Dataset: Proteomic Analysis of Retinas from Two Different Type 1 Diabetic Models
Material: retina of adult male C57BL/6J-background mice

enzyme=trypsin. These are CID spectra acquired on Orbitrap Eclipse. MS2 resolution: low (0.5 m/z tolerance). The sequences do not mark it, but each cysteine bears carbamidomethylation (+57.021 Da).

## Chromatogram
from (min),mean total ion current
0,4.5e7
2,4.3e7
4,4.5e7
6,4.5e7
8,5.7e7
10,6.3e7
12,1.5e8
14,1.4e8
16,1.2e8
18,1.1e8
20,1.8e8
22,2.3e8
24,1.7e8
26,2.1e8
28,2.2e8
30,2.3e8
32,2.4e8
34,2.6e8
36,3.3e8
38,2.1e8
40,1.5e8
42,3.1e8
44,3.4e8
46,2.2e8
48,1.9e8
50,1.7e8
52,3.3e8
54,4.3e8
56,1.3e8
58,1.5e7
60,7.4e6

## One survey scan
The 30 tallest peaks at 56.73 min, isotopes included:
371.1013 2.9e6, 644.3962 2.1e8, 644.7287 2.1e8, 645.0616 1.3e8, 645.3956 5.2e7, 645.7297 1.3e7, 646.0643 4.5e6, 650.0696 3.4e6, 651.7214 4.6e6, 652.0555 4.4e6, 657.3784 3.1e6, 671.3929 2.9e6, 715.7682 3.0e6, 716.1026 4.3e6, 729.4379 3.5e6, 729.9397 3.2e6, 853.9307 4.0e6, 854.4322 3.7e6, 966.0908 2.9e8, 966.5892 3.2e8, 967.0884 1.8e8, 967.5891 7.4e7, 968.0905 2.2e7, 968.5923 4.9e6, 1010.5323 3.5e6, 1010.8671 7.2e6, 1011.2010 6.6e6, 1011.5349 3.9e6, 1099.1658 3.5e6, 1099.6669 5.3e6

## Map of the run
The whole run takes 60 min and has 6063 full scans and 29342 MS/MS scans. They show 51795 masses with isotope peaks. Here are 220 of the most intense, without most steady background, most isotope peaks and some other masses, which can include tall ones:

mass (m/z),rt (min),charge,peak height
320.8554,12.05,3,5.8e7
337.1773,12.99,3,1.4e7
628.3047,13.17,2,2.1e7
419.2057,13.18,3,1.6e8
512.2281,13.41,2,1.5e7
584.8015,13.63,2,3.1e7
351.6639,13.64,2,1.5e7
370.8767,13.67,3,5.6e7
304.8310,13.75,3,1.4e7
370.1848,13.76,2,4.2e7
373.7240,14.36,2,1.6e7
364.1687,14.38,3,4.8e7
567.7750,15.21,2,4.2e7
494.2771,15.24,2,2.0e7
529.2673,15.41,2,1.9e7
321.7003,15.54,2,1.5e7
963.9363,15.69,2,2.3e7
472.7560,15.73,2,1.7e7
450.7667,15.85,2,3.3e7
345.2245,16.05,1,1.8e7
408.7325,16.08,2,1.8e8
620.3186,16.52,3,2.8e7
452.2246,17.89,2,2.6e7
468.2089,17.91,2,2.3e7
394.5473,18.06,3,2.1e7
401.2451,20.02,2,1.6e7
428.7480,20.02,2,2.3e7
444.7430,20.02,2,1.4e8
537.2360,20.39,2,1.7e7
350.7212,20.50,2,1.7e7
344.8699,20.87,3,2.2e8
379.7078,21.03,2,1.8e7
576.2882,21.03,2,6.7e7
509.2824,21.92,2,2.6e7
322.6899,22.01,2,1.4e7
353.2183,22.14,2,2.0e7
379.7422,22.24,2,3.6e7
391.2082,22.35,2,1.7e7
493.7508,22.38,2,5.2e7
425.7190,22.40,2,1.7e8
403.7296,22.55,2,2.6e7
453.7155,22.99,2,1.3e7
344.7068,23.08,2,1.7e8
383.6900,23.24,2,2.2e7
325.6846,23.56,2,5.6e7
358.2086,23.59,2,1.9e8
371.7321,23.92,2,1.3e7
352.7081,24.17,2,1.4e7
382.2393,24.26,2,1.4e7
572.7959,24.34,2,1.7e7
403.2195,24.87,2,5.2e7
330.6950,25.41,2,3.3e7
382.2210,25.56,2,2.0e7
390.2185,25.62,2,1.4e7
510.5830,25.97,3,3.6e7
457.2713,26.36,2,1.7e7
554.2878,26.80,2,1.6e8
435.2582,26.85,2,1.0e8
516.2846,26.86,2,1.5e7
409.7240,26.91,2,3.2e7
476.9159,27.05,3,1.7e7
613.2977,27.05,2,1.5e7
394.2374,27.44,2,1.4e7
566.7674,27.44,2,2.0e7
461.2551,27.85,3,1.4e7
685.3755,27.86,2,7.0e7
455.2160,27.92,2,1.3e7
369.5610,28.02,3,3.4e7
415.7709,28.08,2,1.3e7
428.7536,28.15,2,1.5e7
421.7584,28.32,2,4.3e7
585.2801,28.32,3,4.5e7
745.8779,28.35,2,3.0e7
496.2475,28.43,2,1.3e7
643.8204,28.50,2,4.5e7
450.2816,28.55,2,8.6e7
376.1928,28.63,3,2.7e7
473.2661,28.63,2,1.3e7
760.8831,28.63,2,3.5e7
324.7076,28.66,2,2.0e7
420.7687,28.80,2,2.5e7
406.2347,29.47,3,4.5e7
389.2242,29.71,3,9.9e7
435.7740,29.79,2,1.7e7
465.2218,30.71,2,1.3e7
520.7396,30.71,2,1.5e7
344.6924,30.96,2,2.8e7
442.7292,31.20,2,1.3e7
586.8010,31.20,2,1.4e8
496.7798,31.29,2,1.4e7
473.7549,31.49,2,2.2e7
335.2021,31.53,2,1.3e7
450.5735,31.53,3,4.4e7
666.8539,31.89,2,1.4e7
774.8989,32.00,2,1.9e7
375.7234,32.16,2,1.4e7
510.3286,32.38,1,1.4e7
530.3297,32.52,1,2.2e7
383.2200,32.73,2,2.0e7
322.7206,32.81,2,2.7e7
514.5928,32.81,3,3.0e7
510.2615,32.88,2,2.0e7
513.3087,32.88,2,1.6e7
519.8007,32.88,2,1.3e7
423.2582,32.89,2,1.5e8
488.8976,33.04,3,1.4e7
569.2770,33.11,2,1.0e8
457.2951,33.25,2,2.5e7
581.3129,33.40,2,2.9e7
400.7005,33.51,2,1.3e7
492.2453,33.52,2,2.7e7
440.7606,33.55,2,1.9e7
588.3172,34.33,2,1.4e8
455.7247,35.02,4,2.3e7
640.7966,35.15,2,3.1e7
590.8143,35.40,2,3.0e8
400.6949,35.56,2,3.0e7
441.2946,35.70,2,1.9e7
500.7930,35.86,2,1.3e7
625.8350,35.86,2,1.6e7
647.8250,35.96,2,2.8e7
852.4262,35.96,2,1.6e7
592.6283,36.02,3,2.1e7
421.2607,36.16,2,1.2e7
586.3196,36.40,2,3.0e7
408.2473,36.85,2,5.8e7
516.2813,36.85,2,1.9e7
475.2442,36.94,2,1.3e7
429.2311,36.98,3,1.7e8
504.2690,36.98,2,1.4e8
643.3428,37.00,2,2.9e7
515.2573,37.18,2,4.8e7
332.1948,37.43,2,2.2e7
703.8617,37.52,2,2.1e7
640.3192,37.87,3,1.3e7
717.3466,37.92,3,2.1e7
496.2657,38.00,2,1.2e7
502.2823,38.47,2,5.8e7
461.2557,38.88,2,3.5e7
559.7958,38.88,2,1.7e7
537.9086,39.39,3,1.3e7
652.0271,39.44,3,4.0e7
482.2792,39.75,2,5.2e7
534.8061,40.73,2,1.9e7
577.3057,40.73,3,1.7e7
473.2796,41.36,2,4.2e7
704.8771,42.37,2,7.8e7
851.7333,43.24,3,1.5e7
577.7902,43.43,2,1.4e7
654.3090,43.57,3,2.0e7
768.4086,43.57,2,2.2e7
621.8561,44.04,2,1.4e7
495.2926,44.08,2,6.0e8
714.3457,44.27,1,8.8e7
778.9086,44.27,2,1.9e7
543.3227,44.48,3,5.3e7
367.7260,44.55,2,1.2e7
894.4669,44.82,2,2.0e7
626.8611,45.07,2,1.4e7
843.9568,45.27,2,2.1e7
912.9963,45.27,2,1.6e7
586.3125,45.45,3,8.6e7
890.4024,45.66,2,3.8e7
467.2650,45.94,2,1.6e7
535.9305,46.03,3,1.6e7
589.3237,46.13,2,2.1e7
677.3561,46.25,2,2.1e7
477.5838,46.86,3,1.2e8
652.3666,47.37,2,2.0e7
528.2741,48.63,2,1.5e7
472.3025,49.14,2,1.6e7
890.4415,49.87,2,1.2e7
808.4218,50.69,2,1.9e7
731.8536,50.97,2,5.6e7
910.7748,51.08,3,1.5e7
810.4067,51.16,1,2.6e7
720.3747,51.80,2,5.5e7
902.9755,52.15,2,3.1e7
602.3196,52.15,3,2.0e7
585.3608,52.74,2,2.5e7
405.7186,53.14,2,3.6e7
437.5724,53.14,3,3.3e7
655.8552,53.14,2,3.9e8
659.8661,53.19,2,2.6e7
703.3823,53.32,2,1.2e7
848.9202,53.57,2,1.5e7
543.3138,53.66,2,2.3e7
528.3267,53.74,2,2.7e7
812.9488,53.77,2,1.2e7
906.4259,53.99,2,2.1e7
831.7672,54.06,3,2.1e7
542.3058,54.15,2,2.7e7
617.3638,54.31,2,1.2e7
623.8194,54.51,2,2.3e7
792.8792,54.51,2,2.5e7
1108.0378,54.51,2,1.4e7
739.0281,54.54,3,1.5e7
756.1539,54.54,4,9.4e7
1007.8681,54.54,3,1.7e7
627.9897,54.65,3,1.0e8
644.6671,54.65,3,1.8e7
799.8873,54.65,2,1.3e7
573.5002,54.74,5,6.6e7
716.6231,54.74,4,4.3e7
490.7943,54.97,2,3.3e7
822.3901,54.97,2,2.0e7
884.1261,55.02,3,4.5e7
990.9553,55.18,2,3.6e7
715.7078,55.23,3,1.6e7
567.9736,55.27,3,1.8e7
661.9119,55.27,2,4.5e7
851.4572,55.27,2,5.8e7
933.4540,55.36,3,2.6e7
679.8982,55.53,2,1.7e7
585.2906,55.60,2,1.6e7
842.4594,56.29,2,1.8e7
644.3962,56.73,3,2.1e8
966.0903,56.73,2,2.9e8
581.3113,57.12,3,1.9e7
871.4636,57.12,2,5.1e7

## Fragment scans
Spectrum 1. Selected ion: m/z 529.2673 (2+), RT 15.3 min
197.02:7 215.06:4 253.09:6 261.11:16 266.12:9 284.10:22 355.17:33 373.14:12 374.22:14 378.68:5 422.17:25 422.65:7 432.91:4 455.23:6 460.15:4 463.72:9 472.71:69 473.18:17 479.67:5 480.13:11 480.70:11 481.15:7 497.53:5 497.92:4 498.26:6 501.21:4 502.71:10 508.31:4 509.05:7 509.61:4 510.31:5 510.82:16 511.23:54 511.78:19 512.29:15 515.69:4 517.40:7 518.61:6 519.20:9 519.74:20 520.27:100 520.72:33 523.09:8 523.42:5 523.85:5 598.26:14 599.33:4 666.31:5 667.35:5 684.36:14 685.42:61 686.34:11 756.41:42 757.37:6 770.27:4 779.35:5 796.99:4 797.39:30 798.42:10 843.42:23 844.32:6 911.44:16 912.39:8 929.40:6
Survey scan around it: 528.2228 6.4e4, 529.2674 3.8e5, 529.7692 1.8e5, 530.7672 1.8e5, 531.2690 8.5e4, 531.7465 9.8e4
Matches:
1) (+42.01)-ATSASSHLNK [99%]
Matched peaks:
197.02 7 b2-H2O
215.06 4 b2
253.09 6 ?
261.11 16 y2
266.12 9 ?
284.10 22 b3-H2O
355.17 33 b4-H2O
373.14 12 b4
374.22 14 y3
378.68 5 y7++
422.17 25 y8++
422.65 7 ?
432.91 4 ?
455.23 6 ?
460.15 4 b5
463.72 9 y9-H2O++
472.71 69 y9++
473.18 17 ?
479.67 5 ?
480.13 11 ?
480.70 11 ?
481.15 7 ?
497.53 5 ?
497.92 4 ?
498.26 6 ?
501.21 4 ?
502.71 10 ?
508.31 4 ?
509.05 7 ?
509.61 4 ?
510.31 5 ?
510.82 16 ?
511.23 54 y4
511.78 19 ?
512.29 15 ?
515.69 4 ?
517.40 7 ?
518.61 6 ?
519.20 9 a6
519.74 20 ?
520.27 100 prec-H2O++
520.72 33 ?
523.09 8 ?
523.42 5 ?
523.85 5 ?
598.26 14 y5
599.33 4 y5 iso1
666.31 5 b7-H2O
667.35 5 y6-H2O
684.36 14 b7
685.42 61 y6
686.34 11 y6 iso1
756.41 42 y7
757.37 6 y7 iso1
770.27 4 ?
779.35 5 b8-H2O
796.99 4 ?
797.39 30 b8
798.42 10 b8 iso1
843.42 23 y8
844.32 6 y8 iso1
911.44 16 b9
912.39 8 b9 iso1
929.40 6 ?

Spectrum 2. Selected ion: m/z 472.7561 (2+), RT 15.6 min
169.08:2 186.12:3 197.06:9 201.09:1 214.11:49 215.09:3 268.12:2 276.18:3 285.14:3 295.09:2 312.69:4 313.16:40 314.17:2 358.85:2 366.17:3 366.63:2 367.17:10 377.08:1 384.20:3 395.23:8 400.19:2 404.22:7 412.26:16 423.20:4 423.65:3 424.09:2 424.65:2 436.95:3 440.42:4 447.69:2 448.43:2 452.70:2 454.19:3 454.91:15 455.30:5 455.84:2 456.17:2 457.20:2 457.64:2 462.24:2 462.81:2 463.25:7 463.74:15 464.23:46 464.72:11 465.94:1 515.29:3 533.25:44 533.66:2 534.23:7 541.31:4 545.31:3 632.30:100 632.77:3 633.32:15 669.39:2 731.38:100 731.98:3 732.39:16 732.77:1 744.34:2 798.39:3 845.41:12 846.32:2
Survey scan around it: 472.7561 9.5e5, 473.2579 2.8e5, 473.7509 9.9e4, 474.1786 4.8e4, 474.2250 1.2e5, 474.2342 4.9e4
Matches:
1) VNVVEQEK [99%]
Matched peaks:
169.08 2 ?
186.12 3 a2
197.06 9 b2-NH3
201.09 1 ?
214.11 49 b2
215.09 3 ?
268.12 2 ?
276.18 3 y2
285.14 3 a3
295.09 2 ?
312.69 4 ?
313.16 40 b3
314.17 2 ?
358.85 2 ?
366.17 3 y6++
366.63 2 ?
367.17 10 ?
377.08 1 ?
384.20 3 ?
395.23 8 b4-NH3
400.19 2 ?
404.22 7 y3
412.26 16 b4
423.20 4 y7++
423.65 3 ?
424.09 2 ?
424.65 2 ?
436.95 3 ?
440.42 4 ?
447.69 2 ?
448.43 2 ?
452.70 2 ?
454.19 3 ?
454.91 15 ?
455.30 5 ?
455.84 2 ?
456.17 2 ?
457.20 2 ?
457.64 2 ?
462.24 2 ?
462.81 2 ?
463.25 7 ?
463.74 15 ?
464.23 46 prec-H2O++
464.72 11 ?
465.94 1 ?
515.29 3 y4-H2O
533.25 44 y4
533.66 2 ?
534.23 7 ?
541.31 4 b5
545.31 3 ?
632.30 100 y5
632.77 3 ?
633.32 15 ?
669.39 2 b6
731.38 100 y6
731.98 3 ?
732.39 16 ?
732.77 1 ?
744.34 2 ?
798.39 3 b7
845.41 12 y7
846.32 2 y7 iso1

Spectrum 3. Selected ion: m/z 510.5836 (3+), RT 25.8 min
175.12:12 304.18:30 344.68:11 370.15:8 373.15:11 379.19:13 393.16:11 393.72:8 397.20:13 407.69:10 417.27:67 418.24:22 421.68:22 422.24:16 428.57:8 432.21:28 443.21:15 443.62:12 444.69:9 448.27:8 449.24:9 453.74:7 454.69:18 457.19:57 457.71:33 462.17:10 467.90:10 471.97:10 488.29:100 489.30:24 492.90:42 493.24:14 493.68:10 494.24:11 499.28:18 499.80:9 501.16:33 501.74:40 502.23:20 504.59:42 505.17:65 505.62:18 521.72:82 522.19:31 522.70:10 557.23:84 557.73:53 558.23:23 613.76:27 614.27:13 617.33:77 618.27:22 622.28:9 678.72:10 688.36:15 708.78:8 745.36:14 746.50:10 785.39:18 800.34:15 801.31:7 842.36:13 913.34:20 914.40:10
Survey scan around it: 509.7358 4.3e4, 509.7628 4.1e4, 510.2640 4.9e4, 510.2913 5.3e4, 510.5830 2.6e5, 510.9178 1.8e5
Matches:
1) IGGHGAEYGAEALER [90%]
2) VGGHAAEYGAEALER [10%]
Matched peaks for the leading candidate:
175.12 12 y1
304.18 30 y2
344.68 11 y6++
370.15 8 ?
373.15 11 y7++
379.19 13 ?
393.16 11 b8++
393.72 8 ?
397.20 13 ?
407.69 10 ?
417.27 67 y3
418.24 22 y3 iso1
421.68 22 b9++
422.24 16 b5
428.57 8 ?
432.21 28 ?
443.21 15 ?
443.62 12 ?
444.69 9 ?
448.27 8 ?
449.24 9 ?
453.74 7 ?
454.69 18 y8++
457.19 57 b10++
457.71 33 ?
462.17 10 ?
467.90 10 ?
471.97 10 ?
488.29 100 y4
489.30 24 y4 iso1
492.90 42 ?
493.24 14 b6
493.68 10 ?
494.24 11 ?
499.28 18 ?
499.80 9 ?
501.16 33 ?
501.74 40 ?
502.23 20 ?
504.59 42 prec-H2O+++
505.17 65 ?
505.62 18 ?
521.72 82 b11++
522.19 31 ?
522.70 10 ?
557.23 84 b12++
557.73 53 ?
558.23 23 ?
613.76 27 b13++
614.27 13 ?
617.33 77 y5
618.27 22 y5 iso1
622.28 9 b7
678.72 10 ?
688.36 15 y6
708.78 8 y14++
745.36 14 y7
746.50 10 ?
785.39 18 b8
800.34 15 ?
801.31 7 ?
842.36 13 b9
913.34 20 b10
914.40 10 b10 iso1

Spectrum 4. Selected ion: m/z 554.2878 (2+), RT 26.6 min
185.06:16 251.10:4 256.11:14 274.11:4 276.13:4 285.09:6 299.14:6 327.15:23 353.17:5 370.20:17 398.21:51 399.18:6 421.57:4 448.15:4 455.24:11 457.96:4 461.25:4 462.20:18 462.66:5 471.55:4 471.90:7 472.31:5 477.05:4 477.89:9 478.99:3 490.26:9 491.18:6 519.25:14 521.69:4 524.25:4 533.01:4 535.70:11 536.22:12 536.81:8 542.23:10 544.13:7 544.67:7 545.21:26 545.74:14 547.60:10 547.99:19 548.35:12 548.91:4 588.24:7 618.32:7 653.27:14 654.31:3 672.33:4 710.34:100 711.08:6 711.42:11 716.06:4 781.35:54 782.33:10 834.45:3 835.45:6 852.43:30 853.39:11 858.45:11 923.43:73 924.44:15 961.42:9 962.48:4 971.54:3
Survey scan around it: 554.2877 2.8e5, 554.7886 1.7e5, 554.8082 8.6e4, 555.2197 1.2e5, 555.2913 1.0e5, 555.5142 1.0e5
Matches:
1) ALAAAGYDVEK [99%]
Matched peaks:
185.06 16 b2
251.10 4 ?
256.11 14 b3
274.11 4 ?
276.13 4 y2
285.09 6 ?
299.14 6 a4
327.15 23 b4
353.17 5 ?
370.20 17 a5
398.21 51 b5
399.18 6 b5 iso1
421.57 4 ?
448.15 4 ?
455.24 11 b6
457.96 4 ?
461.25 4 ?
462.20 18 y9++
462.66 5 ?
471.55 4 ?
471.90 7 ?
472.31 5 y4-H2O
477.05 4 ?
477.89 9 ?
478.99 3 ?
490.26 9 y4
491.18 6 ?
519.25 14 y10++
521.69 4 ?
524.25 4 ?
533.01 4 ?
535.70 11 ?
536.22 12 ?
536.81 8 ?
542.23 10 ?
544.13 7 ?
544.67 7 ?
545.21 26 prec-H2O++
545.74 14 ?
547.60 10 ?
547.99 19 ?
548.35 12 ?
548.91 4 ?
588.24 7 ?
618.32 7 b7
653.27 14 y5
654.31 3 y5 iso1
672.33 4 ?
710.34 100 y6
711.08 6 ?
711.42 11 ?
716.06 4 ?
781.35 54 y7
782.33 10 y7 iso1
834.45 3 y8-H2O
835.45 6 y8-NH3
852.43 30 y8
853.39 11 y8 iso1
858.45 11 ?
923.43 73 y9
924.44 15 y9 iso1
961.42 9 b10
962.48 4 b10 iso1
971.54 3 ?

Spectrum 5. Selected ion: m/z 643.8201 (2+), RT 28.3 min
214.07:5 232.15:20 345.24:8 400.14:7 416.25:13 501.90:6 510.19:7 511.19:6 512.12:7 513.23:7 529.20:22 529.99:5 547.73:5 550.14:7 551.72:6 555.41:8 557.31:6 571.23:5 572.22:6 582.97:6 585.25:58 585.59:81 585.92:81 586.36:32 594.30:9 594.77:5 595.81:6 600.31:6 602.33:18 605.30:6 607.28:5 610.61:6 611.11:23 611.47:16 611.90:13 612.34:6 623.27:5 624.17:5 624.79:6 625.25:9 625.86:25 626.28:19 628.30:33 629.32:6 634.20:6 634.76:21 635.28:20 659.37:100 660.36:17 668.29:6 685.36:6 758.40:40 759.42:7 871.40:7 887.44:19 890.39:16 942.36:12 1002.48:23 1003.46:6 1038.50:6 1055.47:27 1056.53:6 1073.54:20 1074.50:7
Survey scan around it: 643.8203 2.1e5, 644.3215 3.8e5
Matches:
1) VNADEVGGEALGR [99%]
Matched peaks:
214.07 5 b2
232.15 20 y2
345.24 8 y3
400.14 7 b4
416.25 13 y4
501.90 6 y10++
510.19 7 ?
511.19 6 ?
512.12 7 b5-NH3
513.23 7 ?
529.20 22 b5
529.99 5 ?
547.73 5 ?
550.14 7 ?
551.72 6 ?
555.41 8 ?
557.31 6 ?
571.23 5 ?
572.22 6 ?
582.97 6 ?
585.25 58 y6-NH3 or y12-H2O++
585.59 81 ?
585.92 81 ?
586.36 32 ?
594.30 9 y12++
594.77 5 ?
595.81 6 ?
600.31 6 a6
602.33 18 y6
605.30 6 ?
607.28 5 ?
610.61 6 ?
611.11 23 ?
611.47 16 ?
611.90 13 ?
612.34 6 ?
623.27 5 ?
624.17 5 ?
624.79 6 ?
625.25 9 ?
625.86 25 ?
626.28 19 ?
628.30 33 b6
629.32 6 b6 iso1
634.20 6 ?
634.76 21 prec-H2O++
635.28 20 ?
659.37 100 y7
660.36 17 y7 iso1
668.29 6 b7-NH3
685.36 6 b7
758.40 40 y8
759.42 7 y8 iso1
871.40 7 b9
887.44 19 y9
890.39 16 ?
942.36 12 b10
1002.48 23 y10
1003.46 6 y10 iso1
1038.50 6 b11-NH3
1055.47 27 b11
1056.53 6 ?
1073.54 20 y11
1074.50 7 y11 iso1

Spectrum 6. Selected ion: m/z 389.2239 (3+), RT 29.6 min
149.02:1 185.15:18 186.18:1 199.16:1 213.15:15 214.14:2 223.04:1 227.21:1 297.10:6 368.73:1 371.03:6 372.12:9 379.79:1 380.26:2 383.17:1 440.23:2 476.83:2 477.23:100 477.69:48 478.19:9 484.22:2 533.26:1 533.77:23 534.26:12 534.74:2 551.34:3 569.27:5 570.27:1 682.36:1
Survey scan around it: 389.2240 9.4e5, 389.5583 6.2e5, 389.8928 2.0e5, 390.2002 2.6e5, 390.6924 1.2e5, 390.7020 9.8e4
Matches:
1) VLGDVIEVHGK [99%]
Matched peaks:
149.02 1 ?
185.15 18 a2
186.18 1 ?
199.16 1 ?
213.15 15 b2
214.14 2 ?
223.04 1 ?
227.21 1 ?
297.10 6 ?
368.73 1 ?
371.03 6 ?
372.12 9 ?
379.79 1 ?
380.26 2 ?
383.17 1 ?
440.23 2 ?
476.83 2 ?
477.23 100 y9++
477.69 48 ?
478.19 9 ?
484.22 2 b5
533.26 1 ?
533.77 23 y10++
534.26 12 ?
534.74 2 ?
551.34 3 y5-H2O
569.27 5 y5
570.27 1 y5 iso1
682.36 1 y6

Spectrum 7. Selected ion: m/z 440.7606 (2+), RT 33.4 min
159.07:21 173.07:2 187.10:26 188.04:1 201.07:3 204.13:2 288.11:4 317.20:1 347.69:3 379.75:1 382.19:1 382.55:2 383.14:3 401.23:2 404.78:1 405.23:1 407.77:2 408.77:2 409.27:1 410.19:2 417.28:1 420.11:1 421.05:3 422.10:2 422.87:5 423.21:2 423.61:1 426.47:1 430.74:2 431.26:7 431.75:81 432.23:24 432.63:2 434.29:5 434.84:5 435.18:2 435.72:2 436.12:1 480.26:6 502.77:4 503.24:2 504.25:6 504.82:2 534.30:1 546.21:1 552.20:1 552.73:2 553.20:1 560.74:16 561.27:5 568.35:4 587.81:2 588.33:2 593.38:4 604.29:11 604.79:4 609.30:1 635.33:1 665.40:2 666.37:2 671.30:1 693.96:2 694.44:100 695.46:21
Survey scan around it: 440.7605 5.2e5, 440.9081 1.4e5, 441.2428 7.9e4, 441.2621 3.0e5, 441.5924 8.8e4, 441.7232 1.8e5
Matches:
1) SVTIYLGK [95%]
Matched peaks:
159.07 21 a2
173.07 2 ?
187.10 26 b2
188.04 1 ?
201.07 3 ?
204.13 2 y2
288.11 4 b3
317.20 1 ?
347.69 3 y6++
379.75 1 ?
382.19 1 ?
382.55 2 ?
383.14 3 b4-H2O
401.23 2 b4
404.78 1 ?
405.23 1 ?
407.77 2 ?
408.77 2 ?
409.27 1 ?
410.19 2 ?
417.28 1 ?
420.11 1 ?
421.05 3 ?
422.10 2 ?
422.87 5 ?
423.21 2 ?
423.61 1 ?
426.47 1 ?
430.74 2 ?
431.26 7 ?
431.75 81 prec-H2O++
432.23 24 ?
432.63 2 ?
434.29 5 ?
434.84 5 ?
435.18 2 ?
435.72 2 ?
436.12 1 ?
480.26 6 y4
502.77 4 ?
503.24 2 ?
504.25 6 ?
504.82 2 ?
534.30 1 ?
546.21 1 ?
552.20 1 ?
552.73 2 ?
553.20 1 ?
560.74 16 ?
561.27 5 ?
568.35 4 ?
587.81 2 ?
588.33 2 ?
593.38 4 y5
604.29 11 ?
604.79 4 ?
609.30 1 ?
635.33 1 ?
665.40 2 ?
666.37 2 ?
671.30 1 ?
693.96 2 ?
694.44 100 y6
695.46 21 y6 iso1

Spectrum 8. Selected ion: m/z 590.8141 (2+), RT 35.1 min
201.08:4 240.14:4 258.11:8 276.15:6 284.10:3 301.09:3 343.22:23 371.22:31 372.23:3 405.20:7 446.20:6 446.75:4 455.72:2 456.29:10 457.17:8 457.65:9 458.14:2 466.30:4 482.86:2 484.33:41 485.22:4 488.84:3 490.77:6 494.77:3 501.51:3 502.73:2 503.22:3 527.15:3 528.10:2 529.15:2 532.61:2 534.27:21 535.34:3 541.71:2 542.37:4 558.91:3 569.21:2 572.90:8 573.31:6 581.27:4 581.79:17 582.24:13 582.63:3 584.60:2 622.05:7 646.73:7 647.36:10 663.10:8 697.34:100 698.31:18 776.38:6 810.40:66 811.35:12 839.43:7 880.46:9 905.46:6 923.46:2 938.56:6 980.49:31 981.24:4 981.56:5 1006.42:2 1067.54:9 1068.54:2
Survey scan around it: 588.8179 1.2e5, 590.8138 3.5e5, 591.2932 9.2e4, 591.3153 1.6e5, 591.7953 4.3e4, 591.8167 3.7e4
Matches:
1) ISGLIYEETR [99%]
Matched peaks:
201.08 4 b2
240.14 4 b3-H2O
258.11 8 ?
276.15 6 y2
284.10 3 ?
301.09 3 ?
343.22 23 a4
371.22 31 b4
372.23 3 b4 iso1
405.20 7 y3
446.20 6 ?
446.75 4 ?
455.72 2 ?
456.29 10 a5
457.17 8 ?
457.65 9 ?
458.14 2 ?
466.30 4 b5-H2O
482.86 2 ?
484.33 41 b5
485.22 4 b5 iso1
488.84 3 ?
490.77 6 y8++
494.77 3 ?
501.51 3 ?
502.73 2 ?
503.22 3 ?
527.15 3 ?
528.10 2 ?
529.15 2 ?
532.61 2 ?
534.27 21 y4
535.34 3 y4 iso1
541.71 2 ?
542.37 4 ?
558.91 3 ?
569.21 2 ?
572.90 8 ?
573.31 6 ?
581.27 4 ?
581.79 17 prec-H2O++
582.24 13 ?
582.63 3 ?
584.60 2 ?
622.05 7 ?
646.73 7 ?
647.36 10 b6
663.10 8 ?
697.34 100 y5
698.31 18 y5 iso1
776.38 6 b7
810.40 66 y6
811.35 12 y6 iso1
839.43 7 ?
880.46 9 ?
905.46 6 ?
923.46 2 y7
938.56 6 ?
980.49 31 y8
981.24 4 ?
981.56 5 ?
1006.42 2 b9
1067.54 9 y9
1068.54 2 y9 iso1

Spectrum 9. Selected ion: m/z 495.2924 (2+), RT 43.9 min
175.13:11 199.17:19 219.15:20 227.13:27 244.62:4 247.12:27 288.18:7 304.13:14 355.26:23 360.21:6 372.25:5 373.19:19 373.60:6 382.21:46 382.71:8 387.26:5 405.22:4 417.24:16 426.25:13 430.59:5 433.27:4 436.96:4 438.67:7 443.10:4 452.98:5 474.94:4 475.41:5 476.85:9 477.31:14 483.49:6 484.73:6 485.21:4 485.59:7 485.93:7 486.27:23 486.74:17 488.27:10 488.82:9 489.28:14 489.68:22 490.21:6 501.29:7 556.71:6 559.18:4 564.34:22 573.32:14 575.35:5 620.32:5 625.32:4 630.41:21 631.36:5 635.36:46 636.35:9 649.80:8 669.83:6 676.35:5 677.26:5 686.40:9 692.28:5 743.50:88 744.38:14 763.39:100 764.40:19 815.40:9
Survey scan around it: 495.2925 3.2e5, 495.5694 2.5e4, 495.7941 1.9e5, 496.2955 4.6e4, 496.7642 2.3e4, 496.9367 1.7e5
Matches:
1) LLQAFLER [99%]
Matched peaks:
175.13 11 y1
199.17 19 a2
219.15 20 ?
227.13 27 b2
244.62 4 ?
247.12 27 ?
288.18 7 ?
304.13 14 y2
355.26 23 b3
360.21 6 ?
372.25 5 ?
373.19 19 ?
373.60 6 ?
382.21 46 y6++
382.71 8 ?
387.26 5 ?
405.22 4 ?
417.24 16 y3
426.25 13 b4
430.59 5 ?
433.27 4 ?
436.96 4 ?
438.67 7 ?
443.10 4 ?
452.98 5 ?
474.94 4 ?
475.41 5 ?
476.85 9 ?
477.31 14 ?
483.49 6 ?
484.73 6 ?
485.21 4 ?
485.59 7 ?
485.93 7 ?
486.27 23 prec-H2O++
486.74 17 ?
488.27 10 ?
488.82 9 ?
489.28 14 ?
489.68 22 ?
490.21 6 ?
501.29 7 ?
556.71 6 ?
559.18 4 ?
564.34 22 y4
573.32 14 b5
575.35 5 ?
620.32 5 ?
625.32 4 ?
630.41 21 ?
631.36 5 ?
635.36 46 y5
636.35 9 y5 iso1
649.80 8 ?
669.83 6 ?
676.35 5 ?
677.26 5 ?
686.40 9 b6
692.28 5 ?
743.50 88 ?
744.38 14 ?
763.39 100 y6
764.40 19 y6 iso1
815.40 9 b7

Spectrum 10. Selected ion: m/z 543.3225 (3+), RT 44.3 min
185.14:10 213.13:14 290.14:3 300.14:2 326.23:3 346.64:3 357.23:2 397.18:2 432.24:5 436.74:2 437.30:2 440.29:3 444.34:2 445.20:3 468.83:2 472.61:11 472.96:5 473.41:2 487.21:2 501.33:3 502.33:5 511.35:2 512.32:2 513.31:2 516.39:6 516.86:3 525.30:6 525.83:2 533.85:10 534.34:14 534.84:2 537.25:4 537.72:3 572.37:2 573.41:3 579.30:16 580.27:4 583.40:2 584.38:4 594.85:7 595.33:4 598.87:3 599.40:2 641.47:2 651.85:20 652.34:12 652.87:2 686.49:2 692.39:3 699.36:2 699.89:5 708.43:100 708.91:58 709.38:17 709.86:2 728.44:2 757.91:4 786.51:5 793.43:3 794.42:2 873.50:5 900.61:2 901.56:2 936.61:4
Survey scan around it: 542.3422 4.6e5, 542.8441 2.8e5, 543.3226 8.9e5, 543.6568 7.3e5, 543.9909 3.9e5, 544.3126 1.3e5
Matches:
1) LVINGKPITIFQER [99%]
Matched peaks:
185.14 10 a2
213.13 14 b2
290.14 3 ?
300.14 2 ?
326.23 3 b3
346.64 3 ?
357.23 2 ?
397.18 2 ?
432.24 5 y3
436.74 2 ?
437.30 2 ?
440.29 3 b4
444.34 2 ?
445.20 3 ?
468.83 2 b9++
472.61 11 y12+++
472.96 5 ?
473.41 2 ?
487.21 2 ?
501.33 3 ?
502.33 5 y8++
511.35 2 ?
512.32 2 ?
513.31 2 ?
516.39 6 ?
516.86 3 ?
525.30 6 ?
525.83 2 ?
533.85 10 ?
534.34 14 ?
534.84 2 ?
537.25 4 ?
537.72 3 ?
572.37 2 ?
573.41 3 ?
579.30 16 y4
580.27 4 y4 iso1
583.40 2 ?
584.38 4 ?
594.85 7 y10++
595.33 4 ?
598.87 3 b11++
599.40 2 ?
641.47 2 ?
651.85 20 y11++
652.34 12 ?
652.87 2 ?
686.49 2 ?
692.39 3 y5
699.36 2 ?
699.89 5 ?
708.43 100 y12++
708.91 58 ?
709.38 17 ?
709.86 2 ?
728.44 2 ?
757.91 4 y13++
786.51 5 ?
793.43 3 y6
794.42 2 y6 iso1
873.50 5 ?
900.61 2 ?
901.56 2 ?
936.61 4 b9

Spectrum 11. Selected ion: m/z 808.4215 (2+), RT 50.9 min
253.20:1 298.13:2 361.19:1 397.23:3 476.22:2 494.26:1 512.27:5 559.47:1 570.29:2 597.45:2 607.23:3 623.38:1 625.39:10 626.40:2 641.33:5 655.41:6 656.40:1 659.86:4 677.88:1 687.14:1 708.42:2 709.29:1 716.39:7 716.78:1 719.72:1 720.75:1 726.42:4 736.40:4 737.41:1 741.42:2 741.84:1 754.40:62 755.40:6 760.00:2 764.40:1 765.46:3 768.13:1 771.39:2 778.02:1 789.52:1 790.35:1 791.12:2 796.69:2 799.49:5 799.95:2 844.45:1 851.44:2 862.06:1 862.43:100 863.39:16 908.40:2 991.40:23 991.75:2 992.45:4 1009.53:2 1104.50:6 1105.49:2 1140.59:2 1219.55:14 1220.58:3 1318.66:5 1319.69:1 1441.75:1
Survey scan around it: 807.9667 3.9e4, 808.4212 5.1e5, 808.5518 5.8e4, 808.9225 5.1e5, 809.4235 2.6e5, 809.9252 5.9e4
Matches:
1) AILVDLEPGTMDSVR [99%]
Matched peaks:
253.20 1 ?
298.13 2 ?
361.19 1 y3
397.23 3 b4
476.22 2 y4
494.26 1 ?
512.27 5 b5
559.47 1 ?
570.29 2 ?
597.45 2 ?
607.23 3 y5
623.38 1 ?
625.39 10 b6
626.40 2 b6 iso1
641.33 5 ?
655.41 6 ?
656.40 1 ?
659.86 4 y12++
677.88 1 ?
687.14 1 ?
708.42 2 y6
709.29 1 y6 iso1
716.39 7 y13++
716.78 1 ?
719.72 1 ?
720.75 1 ?
726.42 4 a7
736.40 4 b7-H2O
737.41 1 b7-H2O iso1
741.42 2 ?
741.84 1 ?
754.40 62 b7
755.40 6 b7 iso1
760.00 2 ?
764.40 1 ?
765.46 3 y7
768.13 1 ?
771.39 2 ?
778.02 1 ?
789.52 1 ?
790.35 1 ?
791.12 2 ?
796.69 2 ?
799.49 5 prec-H2O++
799.95 2 ?
844.45 1 ?
851.44 2 b8
862.06 1 ?
862.43 100 y8
863.39 16 y8 iso1
908.40 2 ?
991.40 23 y9
991.75 2 ?
992.45 4 ?
1009.53 2 b10
1104.50 6 y10
1105.49 2 y10 iso1
1140.59 2 b11
1219.55 14 y11
1220.58 3 y11 iso1
1318.66 5 y12
1319.69 1 y12 iso1
1441.75 1 b14

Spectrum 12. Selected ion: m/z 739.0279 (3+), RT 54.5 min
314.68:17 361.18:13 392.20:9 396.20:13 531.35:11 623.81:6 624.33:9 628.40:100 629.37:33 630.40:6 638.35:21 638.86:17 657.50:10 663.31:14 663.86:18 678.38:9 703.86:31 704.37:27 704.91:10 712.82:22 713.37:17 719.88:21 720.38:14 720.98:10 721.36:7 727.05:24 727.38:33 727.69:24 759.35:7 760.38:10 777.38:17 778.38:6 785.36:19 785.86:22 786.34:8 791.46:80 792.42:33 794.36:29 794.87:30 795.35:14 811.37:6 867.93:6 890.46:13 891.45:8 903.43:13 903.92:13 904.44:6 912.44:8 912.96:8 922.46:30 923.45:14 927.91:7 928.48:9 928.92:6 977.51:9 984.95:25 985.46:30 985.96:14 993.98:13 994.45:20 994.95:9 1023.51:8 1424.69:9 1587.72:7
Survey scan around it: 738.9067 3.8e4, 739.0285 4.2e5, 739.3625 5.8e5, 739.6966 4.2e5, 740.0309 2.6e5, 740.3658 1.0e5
Matches:
1) DLYANTVLSGGTTMYPGIADR [65%]
2) DLYANTVLSGGTTMYPGLADR [35%]
Matched peaks for the leading candidate:
314.68 17 y6++
361.18 13 y3
392.20 9 b3
396.20 13 y7++
531.35 11 y5
623.81 6 ?
624.33 9 ?
628.40 100 y6
629.37 33 y6 iso1
630.40 6 ?
638.35 21 b13-H2O++
638.86 17 ?
657.50 10 ?
663.31 14 y13++
663.86 18 ?
678.38 9 b6
703.86 31 b14-H2O++
704.37 27 ?
704.91 10 ?
712.82 22 b14++
713.37 17 ?
719.88 21 y14++
720.38 14 ?
720.98 10 ?
721.36 7 ?
727.05 24 ?
727.38 33 ?
727.69 24 ?
759.35 7 b7-H2O
760.38 10 b7-NH3 or y15-H2O++
777.38 17 b7
778.38 6 b7 iso1
785.36 19 b15-H2O++
785.86 22 ?
786.34 8 ?
791.46 80 y7
792.42 33 y7 iso1
794.36 29 ?
794.87 30 b15++
795.35 14 ?
811.37 6 ?
867.93 6 y17-H2O++
890.46 13 b8
891.45 8 b8 iso1
903.43 13 y18-H2O++
903.92 13 ?
904.44 6 ?
912.44 8 y18++
912.96 8 ?
922.46 30 y8
923.45 14 y8 iso1
927.91 7 b18++
928.48 9 ?
928.92 6 ?
977.51 9 b9
984.95 25 ?
985.46 30 ?
985.96 14 ?
993.98 13 ?
994.45 20 y19++
994.95 9 ?
1023.51 8 y9
1424.69 9 b14
1587.72 7 b15

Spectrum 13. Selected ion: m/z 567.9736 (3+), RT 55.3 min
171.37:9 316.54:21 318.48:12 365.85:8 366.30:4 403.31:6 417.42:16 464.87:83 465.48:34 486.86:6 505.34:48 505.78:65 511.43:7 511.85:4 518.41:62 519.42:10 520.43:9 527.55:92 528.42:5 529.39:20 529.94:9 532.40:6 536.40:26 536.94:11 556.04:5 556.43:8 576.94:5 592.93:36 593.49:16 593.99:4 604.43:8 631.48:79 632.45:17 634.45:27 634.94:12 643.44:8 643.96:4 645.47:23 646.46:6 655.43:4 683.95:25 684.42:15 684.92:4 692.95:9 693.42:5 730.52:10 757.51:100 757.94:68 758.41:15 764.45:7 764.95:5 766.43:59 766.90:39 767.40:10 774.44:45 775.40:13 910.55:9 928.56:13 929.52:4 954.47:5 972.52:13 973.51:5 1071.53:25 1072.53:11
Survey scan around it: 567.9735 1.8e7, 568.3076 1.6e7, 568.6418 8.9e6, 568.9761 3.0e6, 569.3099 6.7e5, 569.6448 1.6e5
Matches:
1) AVFVDLEPTVIDEVR [99%]
Matched peaks:
171.37 9 b2
316.54 21 y5++
318.48 12 b3
365.85 8 y6++
366.30 4 ?
403.31 6 y3
417.42 16 b4
464.87 83 y8++
465.48 34 ?
486.86 6 b9++
505.34 48 ?
505.78 65 ?
511.43 7 ?
511.85 4 ?
518.41 62 y4
519.42 10 y4 iso1
520.43 9 ?
527.55 92 b10-H2O++
528.42 5 ?
529.39 20 y9++
529.94 9 ?
532.40 6 b5
536.40 26 b10++
536.94 11 ?
556.04 5 ?
556.43 8 ?
576.94 5 y10-H2O++
592.93 36 b11++
593.49 16 ?
593.99 4 ?
604.43 8 ?
631.48 79 y5
632.45 17 y5 iso1
634.45 27 y11-H2O++
634.94 12 ?
643.44 8 y11++
643.96 4 ?
645.47 23 b6
646.46 6 b6 iso1
655.43 4 ?
683.95 25 y12-H2O++
684.42 15 ?
684.92 4 ?
692.95 9 y12++
693.42 5 ?
730.52 10 y6
757.51 100 ?
757.94 68 ?
758.41 15 ?
764.45 7 b14++
764.95 5 ?
766.43 59 y13++
766.90 39 ?
767.40 10 ?
774.44 45 b7
775.40 13 b7 iso1
910.55 9 ?
928.56 13 y8
929.52 4 y8 iso1
954.47 5 ?
972.52 13 b9
973.51 5 b9 iso1
1071.53 25 b10
1072.53 11 b10 iso1

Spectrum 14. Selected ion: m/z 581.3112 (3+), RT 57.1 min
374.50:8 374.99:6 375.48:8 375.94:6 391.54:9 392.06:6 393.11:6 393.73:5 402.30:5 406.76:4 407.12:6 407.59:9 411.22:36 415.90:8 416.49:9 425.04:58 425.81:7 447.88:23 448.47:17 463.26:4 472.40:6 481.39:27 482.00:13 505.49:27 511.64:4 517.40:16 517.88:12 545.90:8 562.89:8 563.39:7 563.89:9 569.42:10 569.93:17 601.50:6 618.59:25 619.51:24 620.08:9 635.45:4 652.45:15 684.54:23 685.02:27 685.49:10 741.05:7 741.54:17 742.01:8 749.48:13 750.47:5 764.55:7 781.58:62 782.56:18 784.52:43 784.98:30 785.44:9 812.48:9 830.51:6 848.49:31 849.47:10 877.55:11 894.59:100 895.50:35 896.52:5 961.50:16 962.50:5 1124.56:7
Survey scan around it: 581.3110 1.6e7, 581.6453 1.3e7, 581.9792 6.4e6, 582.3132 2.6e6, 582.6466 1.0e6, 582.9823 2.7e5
Matches:
1) SSSIYNPVIYIMLNK [99%]
Matched peaks:
374.50 8 y3
374.99 6 ?
375.48 8 b7++
375.94 6 ?
391.54 9 y6++
392.06 6 ?
393.11 6 ?
393.73 5 ?
402.30 5 ?
406.76 4 ?
407.12 6 ?
407.59 9 ?
411.22 36 ?
415.90 8 b8-H2O++
416.49 9 ?
425.04 58 b8++
425.81 7 ?
447.88 23 y7++
448.47 17 ?
463.26 4 ?
472.40 6 b9-H2O++
481.39 27 b9++
482.00 13 ?
505.49 27 y4
511.64 4 ?
517.40 16 ?
517.88 12 ?
545.90 8 y9++
562.89 8 b10++
563.39 7 ?
563.89 9 ?
569.42 10 ?
569.93 17 ?
601.50 6 y5-NH3
618.59 25 y5
619.51 24 ?
620.08 9 ?
635.45 4 b6-NH3
652.45 15 b6
684.54 23 y11++
685.02 27 ?
685.49 10 ?
741.05 7 y12++
741.54 17 ?
742.01 8 ?
749.48 13 b7
750.47 5 b7 iso1
764.55 7 y6-NH3
781.58 62 y6
782.56 18 y6 iso1
784.52 43 y13++
784.98 30 ?
785.44 9 ?
812.48 9 ?
830.51 6 b8-H2O
848.49 31 b8
849.47 10 b8 iso1
877.55 11 ?
894.59 100 y7
895.50 35 y7 iso1
896.52 5 ?
961.50 16 b9
962.50 5 b9 iso1
1124.56 7 b10

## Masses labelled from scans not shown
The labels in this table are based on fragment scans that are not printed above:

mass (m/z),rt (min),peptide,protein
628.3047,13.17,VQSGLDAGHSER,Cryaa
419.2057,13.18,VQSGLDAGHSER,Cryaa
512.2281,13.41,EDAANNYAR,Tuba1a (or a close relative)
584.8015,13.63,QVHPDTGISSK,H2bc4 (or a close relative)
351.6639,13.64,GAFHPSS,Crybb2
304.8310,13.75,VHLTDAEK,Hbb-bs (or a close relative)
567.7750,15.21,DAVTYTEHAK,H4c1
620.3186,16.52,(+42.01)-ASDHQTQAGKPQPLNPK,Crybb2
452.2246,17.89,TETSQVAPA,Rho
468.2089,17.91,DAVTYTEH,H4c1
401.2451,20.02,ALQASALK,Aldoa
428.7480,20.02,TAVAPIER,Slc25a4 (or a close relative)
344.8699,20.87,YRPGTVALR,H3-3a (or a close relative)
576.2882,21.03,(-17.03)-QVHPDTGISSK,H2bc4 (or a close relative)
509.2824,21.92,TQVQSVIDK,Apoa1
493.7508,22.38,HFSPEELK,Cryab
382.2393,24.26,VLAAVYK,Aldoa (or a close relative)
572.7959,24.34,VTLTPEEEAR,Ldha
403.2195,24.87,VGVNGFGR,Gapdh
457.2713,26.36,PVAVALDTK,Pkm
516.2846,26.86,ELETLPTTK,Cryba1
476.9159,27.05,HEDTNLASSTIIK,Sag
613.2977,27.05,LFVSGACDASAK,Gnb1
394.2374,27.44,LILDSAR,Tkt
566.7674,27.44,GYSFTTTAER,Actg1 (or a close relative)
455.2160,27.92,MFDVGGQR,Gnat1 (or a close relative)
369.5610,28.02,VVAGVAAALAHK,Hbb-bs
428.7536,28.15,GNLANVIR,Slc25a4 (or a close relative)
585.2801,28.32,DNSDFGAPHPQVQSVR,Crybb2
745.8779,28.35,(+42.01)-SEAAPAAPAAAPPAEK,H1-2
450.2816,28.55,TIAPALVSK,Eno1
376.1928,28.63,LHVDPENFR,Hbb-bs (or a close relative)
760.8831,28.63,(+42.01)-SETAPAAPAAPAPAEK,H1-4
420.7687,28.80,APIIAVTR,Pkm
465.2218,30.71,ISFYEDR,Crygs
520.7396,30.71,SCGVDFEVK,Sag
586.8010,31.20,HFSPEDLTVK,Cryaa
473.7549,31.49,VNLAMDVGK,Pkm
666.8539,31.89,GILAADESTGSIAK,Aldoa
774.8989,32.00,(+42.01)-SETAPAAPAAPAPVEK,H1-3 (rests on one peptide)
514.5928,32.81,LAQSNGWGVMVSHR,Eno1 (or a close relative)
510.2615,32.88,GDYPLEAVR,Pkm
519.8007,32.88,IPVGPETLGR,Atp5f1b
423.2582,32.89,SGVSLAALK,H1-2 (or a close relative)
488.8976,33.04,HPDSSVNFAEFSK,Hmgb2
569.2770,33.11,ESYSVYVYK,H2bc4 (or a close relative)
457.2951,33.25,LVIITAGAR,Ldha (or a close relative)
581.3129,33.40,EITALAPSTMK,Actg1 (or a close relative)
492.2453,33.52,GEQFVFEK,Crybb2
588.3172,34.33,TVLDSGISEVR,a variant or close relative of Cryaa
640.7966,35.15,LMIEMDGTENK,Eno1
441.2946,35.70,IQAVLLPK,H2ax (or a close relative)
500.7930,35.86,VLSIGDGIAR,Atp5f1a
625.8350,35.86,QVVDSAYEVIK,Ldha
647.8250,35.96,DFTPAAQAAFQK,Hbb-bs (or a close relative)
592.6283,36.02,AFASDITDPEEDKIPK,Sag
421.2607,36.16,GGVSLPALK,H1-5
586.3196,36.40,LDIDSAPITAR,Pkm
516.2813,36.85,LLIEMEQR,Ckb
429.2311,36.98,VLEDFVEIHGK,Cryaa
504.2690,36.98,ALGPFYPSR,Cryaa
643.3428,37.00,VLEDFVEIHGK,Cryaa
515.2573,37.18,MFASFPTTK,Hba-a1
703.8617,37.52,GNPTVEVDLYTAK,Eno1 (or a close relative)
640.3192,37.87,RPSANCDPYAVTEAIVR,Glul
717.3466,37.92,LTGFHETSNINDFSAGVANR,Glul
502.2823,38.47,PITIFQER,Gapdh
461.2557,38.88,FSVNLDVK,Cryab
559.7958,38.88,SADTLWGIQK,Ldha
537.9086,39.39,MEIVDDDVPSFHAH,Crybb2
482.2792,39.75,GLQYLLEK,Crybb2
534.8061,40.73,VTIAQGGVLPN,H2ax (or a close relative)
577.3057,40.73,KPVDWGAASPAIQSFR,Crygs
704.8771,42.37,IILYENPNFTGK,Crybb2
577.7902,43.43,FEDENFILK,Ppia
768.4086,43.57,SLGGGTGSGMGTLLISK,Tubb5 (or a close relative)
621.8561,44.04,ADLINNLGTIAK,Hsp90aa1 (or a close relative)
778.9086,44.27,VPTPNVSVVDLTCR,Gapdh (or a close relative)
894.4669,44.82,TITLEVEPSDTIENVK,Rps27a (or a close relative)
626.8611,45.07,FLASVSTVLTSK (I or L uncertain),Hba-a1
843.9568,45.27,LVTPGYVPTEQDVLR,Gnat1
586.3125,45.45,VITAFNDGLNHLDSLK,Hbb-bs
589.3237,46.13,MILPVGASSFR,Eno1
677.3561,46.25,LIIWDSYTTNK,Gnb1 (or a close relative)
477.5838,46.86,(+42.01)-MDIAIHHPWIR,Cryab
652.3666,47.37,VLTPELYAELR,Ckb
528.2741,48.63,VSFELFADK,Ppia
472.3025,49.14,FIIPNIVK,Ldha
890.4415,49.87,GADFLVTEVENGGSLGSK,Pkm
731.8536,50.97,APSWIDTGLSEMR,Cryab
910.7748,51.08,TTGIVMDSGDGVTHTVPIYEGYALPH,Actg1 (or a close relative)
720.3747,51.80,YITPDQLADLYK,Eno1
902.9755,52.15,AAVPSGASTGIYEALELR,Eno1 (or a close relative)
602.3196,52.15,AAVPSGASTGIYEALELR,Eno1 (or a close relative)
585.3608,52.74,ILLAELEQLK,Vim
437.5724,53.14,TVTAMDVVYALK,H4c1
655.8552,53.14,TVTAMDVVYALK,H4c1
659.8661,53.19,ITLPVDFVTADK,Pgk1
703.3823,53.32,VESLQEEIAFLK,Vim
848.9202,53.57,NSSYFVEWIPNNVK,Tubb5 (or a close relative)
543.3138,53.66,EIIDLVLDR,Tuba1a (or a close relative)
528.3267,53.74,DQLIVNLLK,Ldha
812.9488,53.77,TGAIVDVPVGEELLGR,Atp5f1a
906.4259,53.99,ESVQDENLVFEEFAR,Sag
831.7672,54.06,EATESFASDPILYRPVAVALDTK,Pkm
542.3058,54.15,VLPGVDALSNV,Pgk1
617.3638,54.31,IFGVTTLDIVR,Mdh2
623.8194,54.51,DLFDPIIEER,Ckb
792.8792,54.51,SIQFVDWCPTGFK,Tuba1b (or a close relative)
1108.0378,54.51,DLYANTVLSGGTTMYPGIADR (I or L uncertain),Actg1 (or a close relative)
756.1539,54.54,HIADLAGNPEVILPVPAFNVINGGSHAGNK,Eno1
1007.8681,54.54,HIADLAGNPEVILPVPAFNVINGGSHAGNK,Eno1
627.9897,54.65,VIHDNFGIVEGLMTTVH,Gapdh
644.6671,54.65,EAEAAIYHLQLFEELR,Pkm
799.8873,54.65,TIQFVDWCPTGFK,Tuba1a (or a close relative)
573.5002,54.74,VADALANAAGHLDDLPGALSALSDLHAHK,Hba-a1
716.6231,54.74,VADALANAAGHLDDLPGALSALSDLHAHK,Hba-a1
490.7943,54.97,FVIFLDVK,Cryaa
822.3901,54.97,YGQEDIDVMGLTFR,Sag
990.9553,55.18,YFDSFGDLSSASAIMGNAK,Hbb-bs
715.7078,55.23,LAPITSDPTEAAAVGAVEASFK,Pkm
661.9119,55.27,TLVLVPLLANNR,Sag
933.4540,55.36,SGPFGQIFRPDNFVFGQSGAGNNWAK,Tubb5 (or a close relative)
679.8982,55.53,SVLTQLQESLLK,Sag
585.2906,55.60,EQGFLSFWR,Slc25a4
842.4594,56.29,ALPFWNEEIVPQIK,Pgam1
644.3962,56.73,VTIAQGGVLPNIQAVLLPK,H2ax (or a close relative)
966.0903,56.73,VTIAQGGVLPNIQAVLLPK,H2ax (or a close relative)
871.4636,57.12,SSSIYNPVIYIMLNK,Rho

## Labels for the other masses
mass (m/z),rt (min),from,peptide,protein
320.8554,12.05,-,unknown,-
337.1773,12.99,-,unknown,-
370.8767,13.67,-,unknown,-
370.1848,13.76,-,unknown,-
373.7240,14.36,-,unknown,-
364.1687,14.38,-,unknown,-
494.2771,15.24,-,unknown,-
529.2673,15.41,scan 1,(+42.01)-ATSASSHLNK,Glul
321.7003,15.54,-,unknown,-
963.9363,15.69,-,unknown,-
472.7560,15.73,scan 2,VNVVEQEK,Eno1
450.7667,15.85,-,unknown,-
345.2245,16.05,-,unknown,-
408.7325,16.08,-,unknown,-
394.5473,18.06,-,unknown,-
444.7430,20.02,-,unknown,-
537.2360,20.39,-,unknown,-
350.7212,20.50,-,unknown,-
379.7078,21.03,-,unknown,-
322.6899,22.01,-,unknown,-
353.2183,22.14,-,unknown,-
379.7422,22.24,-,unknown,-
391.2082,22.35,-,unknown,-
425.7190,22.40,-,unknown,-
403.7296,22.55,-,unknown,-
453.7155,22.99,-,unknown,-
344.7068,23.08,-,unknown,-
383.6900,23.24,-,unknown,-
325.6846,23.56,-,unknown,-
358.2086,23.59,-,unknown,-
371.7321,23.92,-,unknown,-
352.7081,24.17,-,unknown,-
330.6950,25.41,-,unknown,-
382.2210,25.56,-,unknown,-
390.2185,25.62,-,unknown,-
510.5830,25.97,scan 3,IGGHGAEYGAEALER,Hba-a1
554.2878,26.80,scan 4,ALAAAGYDVEK,H1-2 (or a close relative)
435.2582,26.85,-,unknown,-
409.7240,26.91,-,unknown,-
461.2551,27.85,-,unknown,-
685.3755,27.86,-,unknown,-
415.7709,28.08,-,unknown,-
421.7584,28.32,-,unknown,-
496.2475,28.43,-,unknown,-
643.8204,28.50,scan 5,VNADEVGGEALGR,Hbb-bs
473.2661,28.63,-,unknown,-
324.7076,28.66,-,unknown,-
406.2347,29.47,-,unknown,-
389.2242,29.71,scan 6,VLGDVIEVHGK,Cryab
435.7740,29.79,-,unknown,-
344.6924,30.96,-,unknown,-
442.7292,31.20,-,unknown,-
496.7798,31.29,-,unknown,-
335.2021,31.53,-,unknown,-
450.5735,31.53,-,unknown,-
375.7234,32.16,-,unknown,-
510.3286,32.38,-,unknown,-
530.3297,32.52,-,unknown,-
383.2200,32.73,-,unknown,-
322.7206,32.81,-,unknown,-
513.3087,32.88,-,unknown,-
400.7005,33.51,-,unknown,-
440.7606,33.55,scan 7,SVTIYLGK,Sag
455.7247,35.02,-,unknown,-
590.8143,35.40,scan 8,ISGLIYEETR,H4c1
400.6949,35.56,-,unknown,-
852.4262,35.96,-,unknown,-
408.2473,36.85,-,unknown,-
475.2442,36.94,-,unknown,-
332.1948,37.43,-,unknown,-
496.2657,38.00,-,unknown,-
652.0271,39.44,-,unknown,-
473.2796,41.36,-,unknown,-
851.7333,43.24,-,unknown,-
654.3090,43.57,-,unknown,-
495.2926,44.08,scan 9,LLQAFLER,Cse1l
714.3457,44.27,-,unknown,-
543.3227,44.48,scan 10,LVINGKPITIFQER,Gapdh
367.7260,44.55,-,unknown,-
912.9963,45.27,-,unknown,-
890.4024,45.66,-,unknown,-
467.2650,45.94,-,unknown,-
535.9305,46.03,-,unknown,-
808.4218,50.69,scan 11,AILVDLEPGTMDSVR,Tubb5 (or a close relative)
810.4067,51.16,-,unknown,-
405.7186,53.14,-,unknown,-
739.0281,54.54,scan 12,DLYANTVLSGGTTMYPGIADR (I or L uncertain),Actg1 (or a close relative)
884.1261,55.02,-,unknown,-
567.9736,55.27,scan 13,AVFVDLEPTVIDEVR,Tuba1a (or a close relative)
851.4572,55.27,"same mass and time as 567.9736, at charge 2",AVFVDLEPTVIDEVR,Tuba1a (or a close relative)
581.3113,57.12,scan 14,SSSIYNPVIYIMLNK,Rho

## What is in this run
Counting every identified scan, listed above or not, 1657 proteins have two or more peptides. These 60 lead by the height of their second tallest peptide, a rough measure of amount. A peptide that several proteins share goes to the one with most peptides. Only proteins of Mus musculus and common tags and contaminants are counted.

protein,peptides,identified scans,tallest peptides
"Histone H4 (H4c1, P62806)",9,30,3.9e8 3.0e8 1.6e8
"Histone H2AX (H2ax, P27661)",10,15,4.8e8 2.9e8 2.0e8
"Histone H2B type 1-C/E/G (H2bc4, Q6ZWY9) (or a close relative)",9,21,8.8e8 2.4e8 1.0e8
"Histone H3.3 (H3-3a, P84244) (or a close relative)",6,10,3.5e8 2.2e8 1.1e6
"Alpha-crystallin A chain (Cryaa, P24622)",22,49,2.1e8 1.7e8 1.4e8
"Histone H1.2 (H1-2, P15864)",8,15,1.6e8 1.5e8 1.2e8
"Alpha-crystallin B chain (Cryab, P23927)",15,34,1.2e8 9.9e7 5.6e7
"Glyceraldehyde-3-phosphate dehydrogenase (Gapdh, P16858)",27,57,1.0e8 9.1e7 5.8e7
"Alpha-enolase (Eno1, P17182)",31,70,9.4e7 8.6e7 5.5e7
"Beta-globin (Hbb-bs, A8DUK4)",14,30,8.7e7 8.6e7 5.1e7
"Beta-crystallin B2 (Crybb2, P62696)",22,41,7.8e7 5.2e7 4.5e7
"Alpha globin 1 (Hba-a1, Q91VB8)",13,27,6.6e7 4.8e7 3.6e7
"Histone H1.4 (H1-4, P43274)",2,6,6.4e7 3.5e7
"Tubulin beta-5 chain (Tubb5, P99024)",29,64,4.7e7 3.2e7 2.6e7
"Actin, cytoplasmic 2 (Actg1, P63260)",26,56,2.9e7 2.8e7 2.2e7
"Pyruvate kinase PKM (Pkm, P52480)",44,78,3.0e7 2.6e7 2.5e7
"Phosphoglycerate kinase 1 (Pgk1, P09411)",24,41,2.7e7 2.6e7 1.2e7
"Rhodopsin (Rho, P15409)",7,15,5.1e7 2.6e7 7.8e6
"L-lactate dehydrogenase A chain (Ldha, P06151)",20,24,2.7e7 2.5e7 1.7e7
"Tubulin alpha-1A chain (Tuba1a, P68369) (or a close relative)",31,53,2.6e7 2.4e7 2.3e7
"ADP/ATP translocase 1 (Slc25a4, P48962)",17,25,2.6e7 2.3e7 1.6e7
"S-arrestin (Sag, P20443)",34,56,4.5e7 2.1e7 2.1e7
"Guanine nucleotide-binding protein G(t) subunit alpha-1 (Gnat1, P20612)",17,35,4.3e7 2.1e7 1.3e7
"Creatine kinase B-type (Ckb, Q04447)",19,39,2.3e7 2.0e7 1.9e7
"Glutamine synthetase (Glul, P15105)",20,35,2.1e7 1.9e7 1.3e7
"Ubiquitin-ribosomal protein eS31 fusion protein (Rps27a, P62983) (or a close relative)",4,10,2.0e7 1.9e7 1.1e7
"Histone H1.5 (H1-5, P43276)",5,6,2.0e7 1.9e7 1.2e7
"Fructose-bisphosphate aldolase A (Aldoa, P05064)",29,45,1.9e7 1.6e7 1.4e7
"Guanine nucleotide-binding protein G(I)/G(S)/G(T) subunit beta-1 (Gnb1, P62874)",14,21,2.1e7 1.5e7 9.7e6
"Peptidyl-prolyl cis-trans isomerase A (Ppia, P17742)",14,25,1.5e7 1.4e7 1.1e7
"ATP synthase F(1) complex subunit alpha, mitochondrial (Atp5f1a, Q03265)",30,41,1.3e7 1.3e7 1.2e7
"Triosephosphate isomerase (Tpi1, P17751)",15,31,2.7e7 1.3e7 9.3e6
"Gamma-crystallin S (Crygs, O35486)",13,20,1.7e7 1.3e7 1.2e7
"Vimentin (Vim, P20152)",33,48,2.5e7 1.2e7 1.2e7
"14-3-3 protein zeta/delta (Ywhaz, P63101)",12,17,3.5e7 1.2e7 9.5e6
"Elongation factor 1-alpha 1 (Eef1a1, P10126)",17,28,1.2e7 1.1e7 7.5e6
"ATP synthase F(1) complex catalytic subunit beta, mitochondrial (Atp5f1b, P56480)",20,35,1.3e7 1.0e7 9.8e6
"Heat shock protein HSP 90-alpha (Hsp90aa1, P07901)",29,44,1.4e7 9.9e6 6.5e6
"Malate dehydrogenase, mitochondrial (Mdh2, P08249)",20,27,1.2e7 9.5e6 8.9e6
"Sodium/potassium-transporting ATPase subunit alpha-3 (Atp1a3, Q6PIC6)",39,55,1.8e7 9.3e6 9.2e6
"Malate dehydrogenase, cytoplasmic (Mdh1, P14152)",12,17,1.0e7 9.3e6 5.6e6
"Heterogeneous nuclear ribonucleoproteins A2/B1 (Hnrnpa2b1, O88569)",17,27,1.1e7 9.0e6 4.6e6
"Albumin (Alb, P07724)",29,40,1.1e7 8.1e6 7.5e6
"Glucose-6-phosphate isomerase (Gpi, P06745)",20,28,9.5e6 8.0e6 7.4e6
"Non-selective voltage-gated ion channel VDAC1 (Vdac1, Q60932)",16,21,8.1e6 8.0e6 5.1e6
"Beta-crystallin A1 (Cryba1, P02525)",15,21,2.0e7 7.6e6 4.8e6
"Transketolase (Tkt, P40142)",26,38,1.4e7 7.4e6 6.9e6
"High mobility group protein B2 (Hmgb2, P30681)",6,8,1.4e7 7.3e6 2.3e6
"Carbonic anhydrase 2 (Ca2, P00920)",17,23,9.0e6 7.0e6 3.9e6
"Phosphoglycerate mutase 1 (Pgam1, Q9DBJ1)",11,20,1.8e7 7.0e6 5.1e6
"Heat shock cognate 71 kDa protein (Hspa8, P63017)",31,46,7.6e6 6.9e6 6.7e6
"Peroxiredoxin-6 (Prdx6, O08709)",15,21,8.3e6 6.9e6 4.6e6
"Odorant-binding protein 1a (Obp1a, Q9D3H2)",7,11,6.8e6 6.4e6 4.0e6
"Beta-crystallin B3 (Crybb3, Q9JJU9)",15,21,6.8e6 6.2e6 5.4e6
"ADP/ATP translocase 2 (Slc25a5, P51881)",7,11,7.1e6 6.2e6 5.0e6
"Heterogeneous nuclear ribonucleoprotein K (Hnrnpk, P61979)",16,26,6.1e6 6.0e6 5.5e6
"Tubulin beta-4B chain (Tubb4b, P68372)",4,7,6.8e6 5.4e6 3.1e6
"Phosducin (Pdc, Q9QW08)",10,17,8.0e6 5.3e6 5.2e6
"Glutathione S-transferase Mu 1 (Gstm1, P10649)",13,15,1.0e7 5.3e6 4.5e6
"Histone H1.1 (H1-1, P43275)",5,8,6.5e6 5.2e6 4.2e6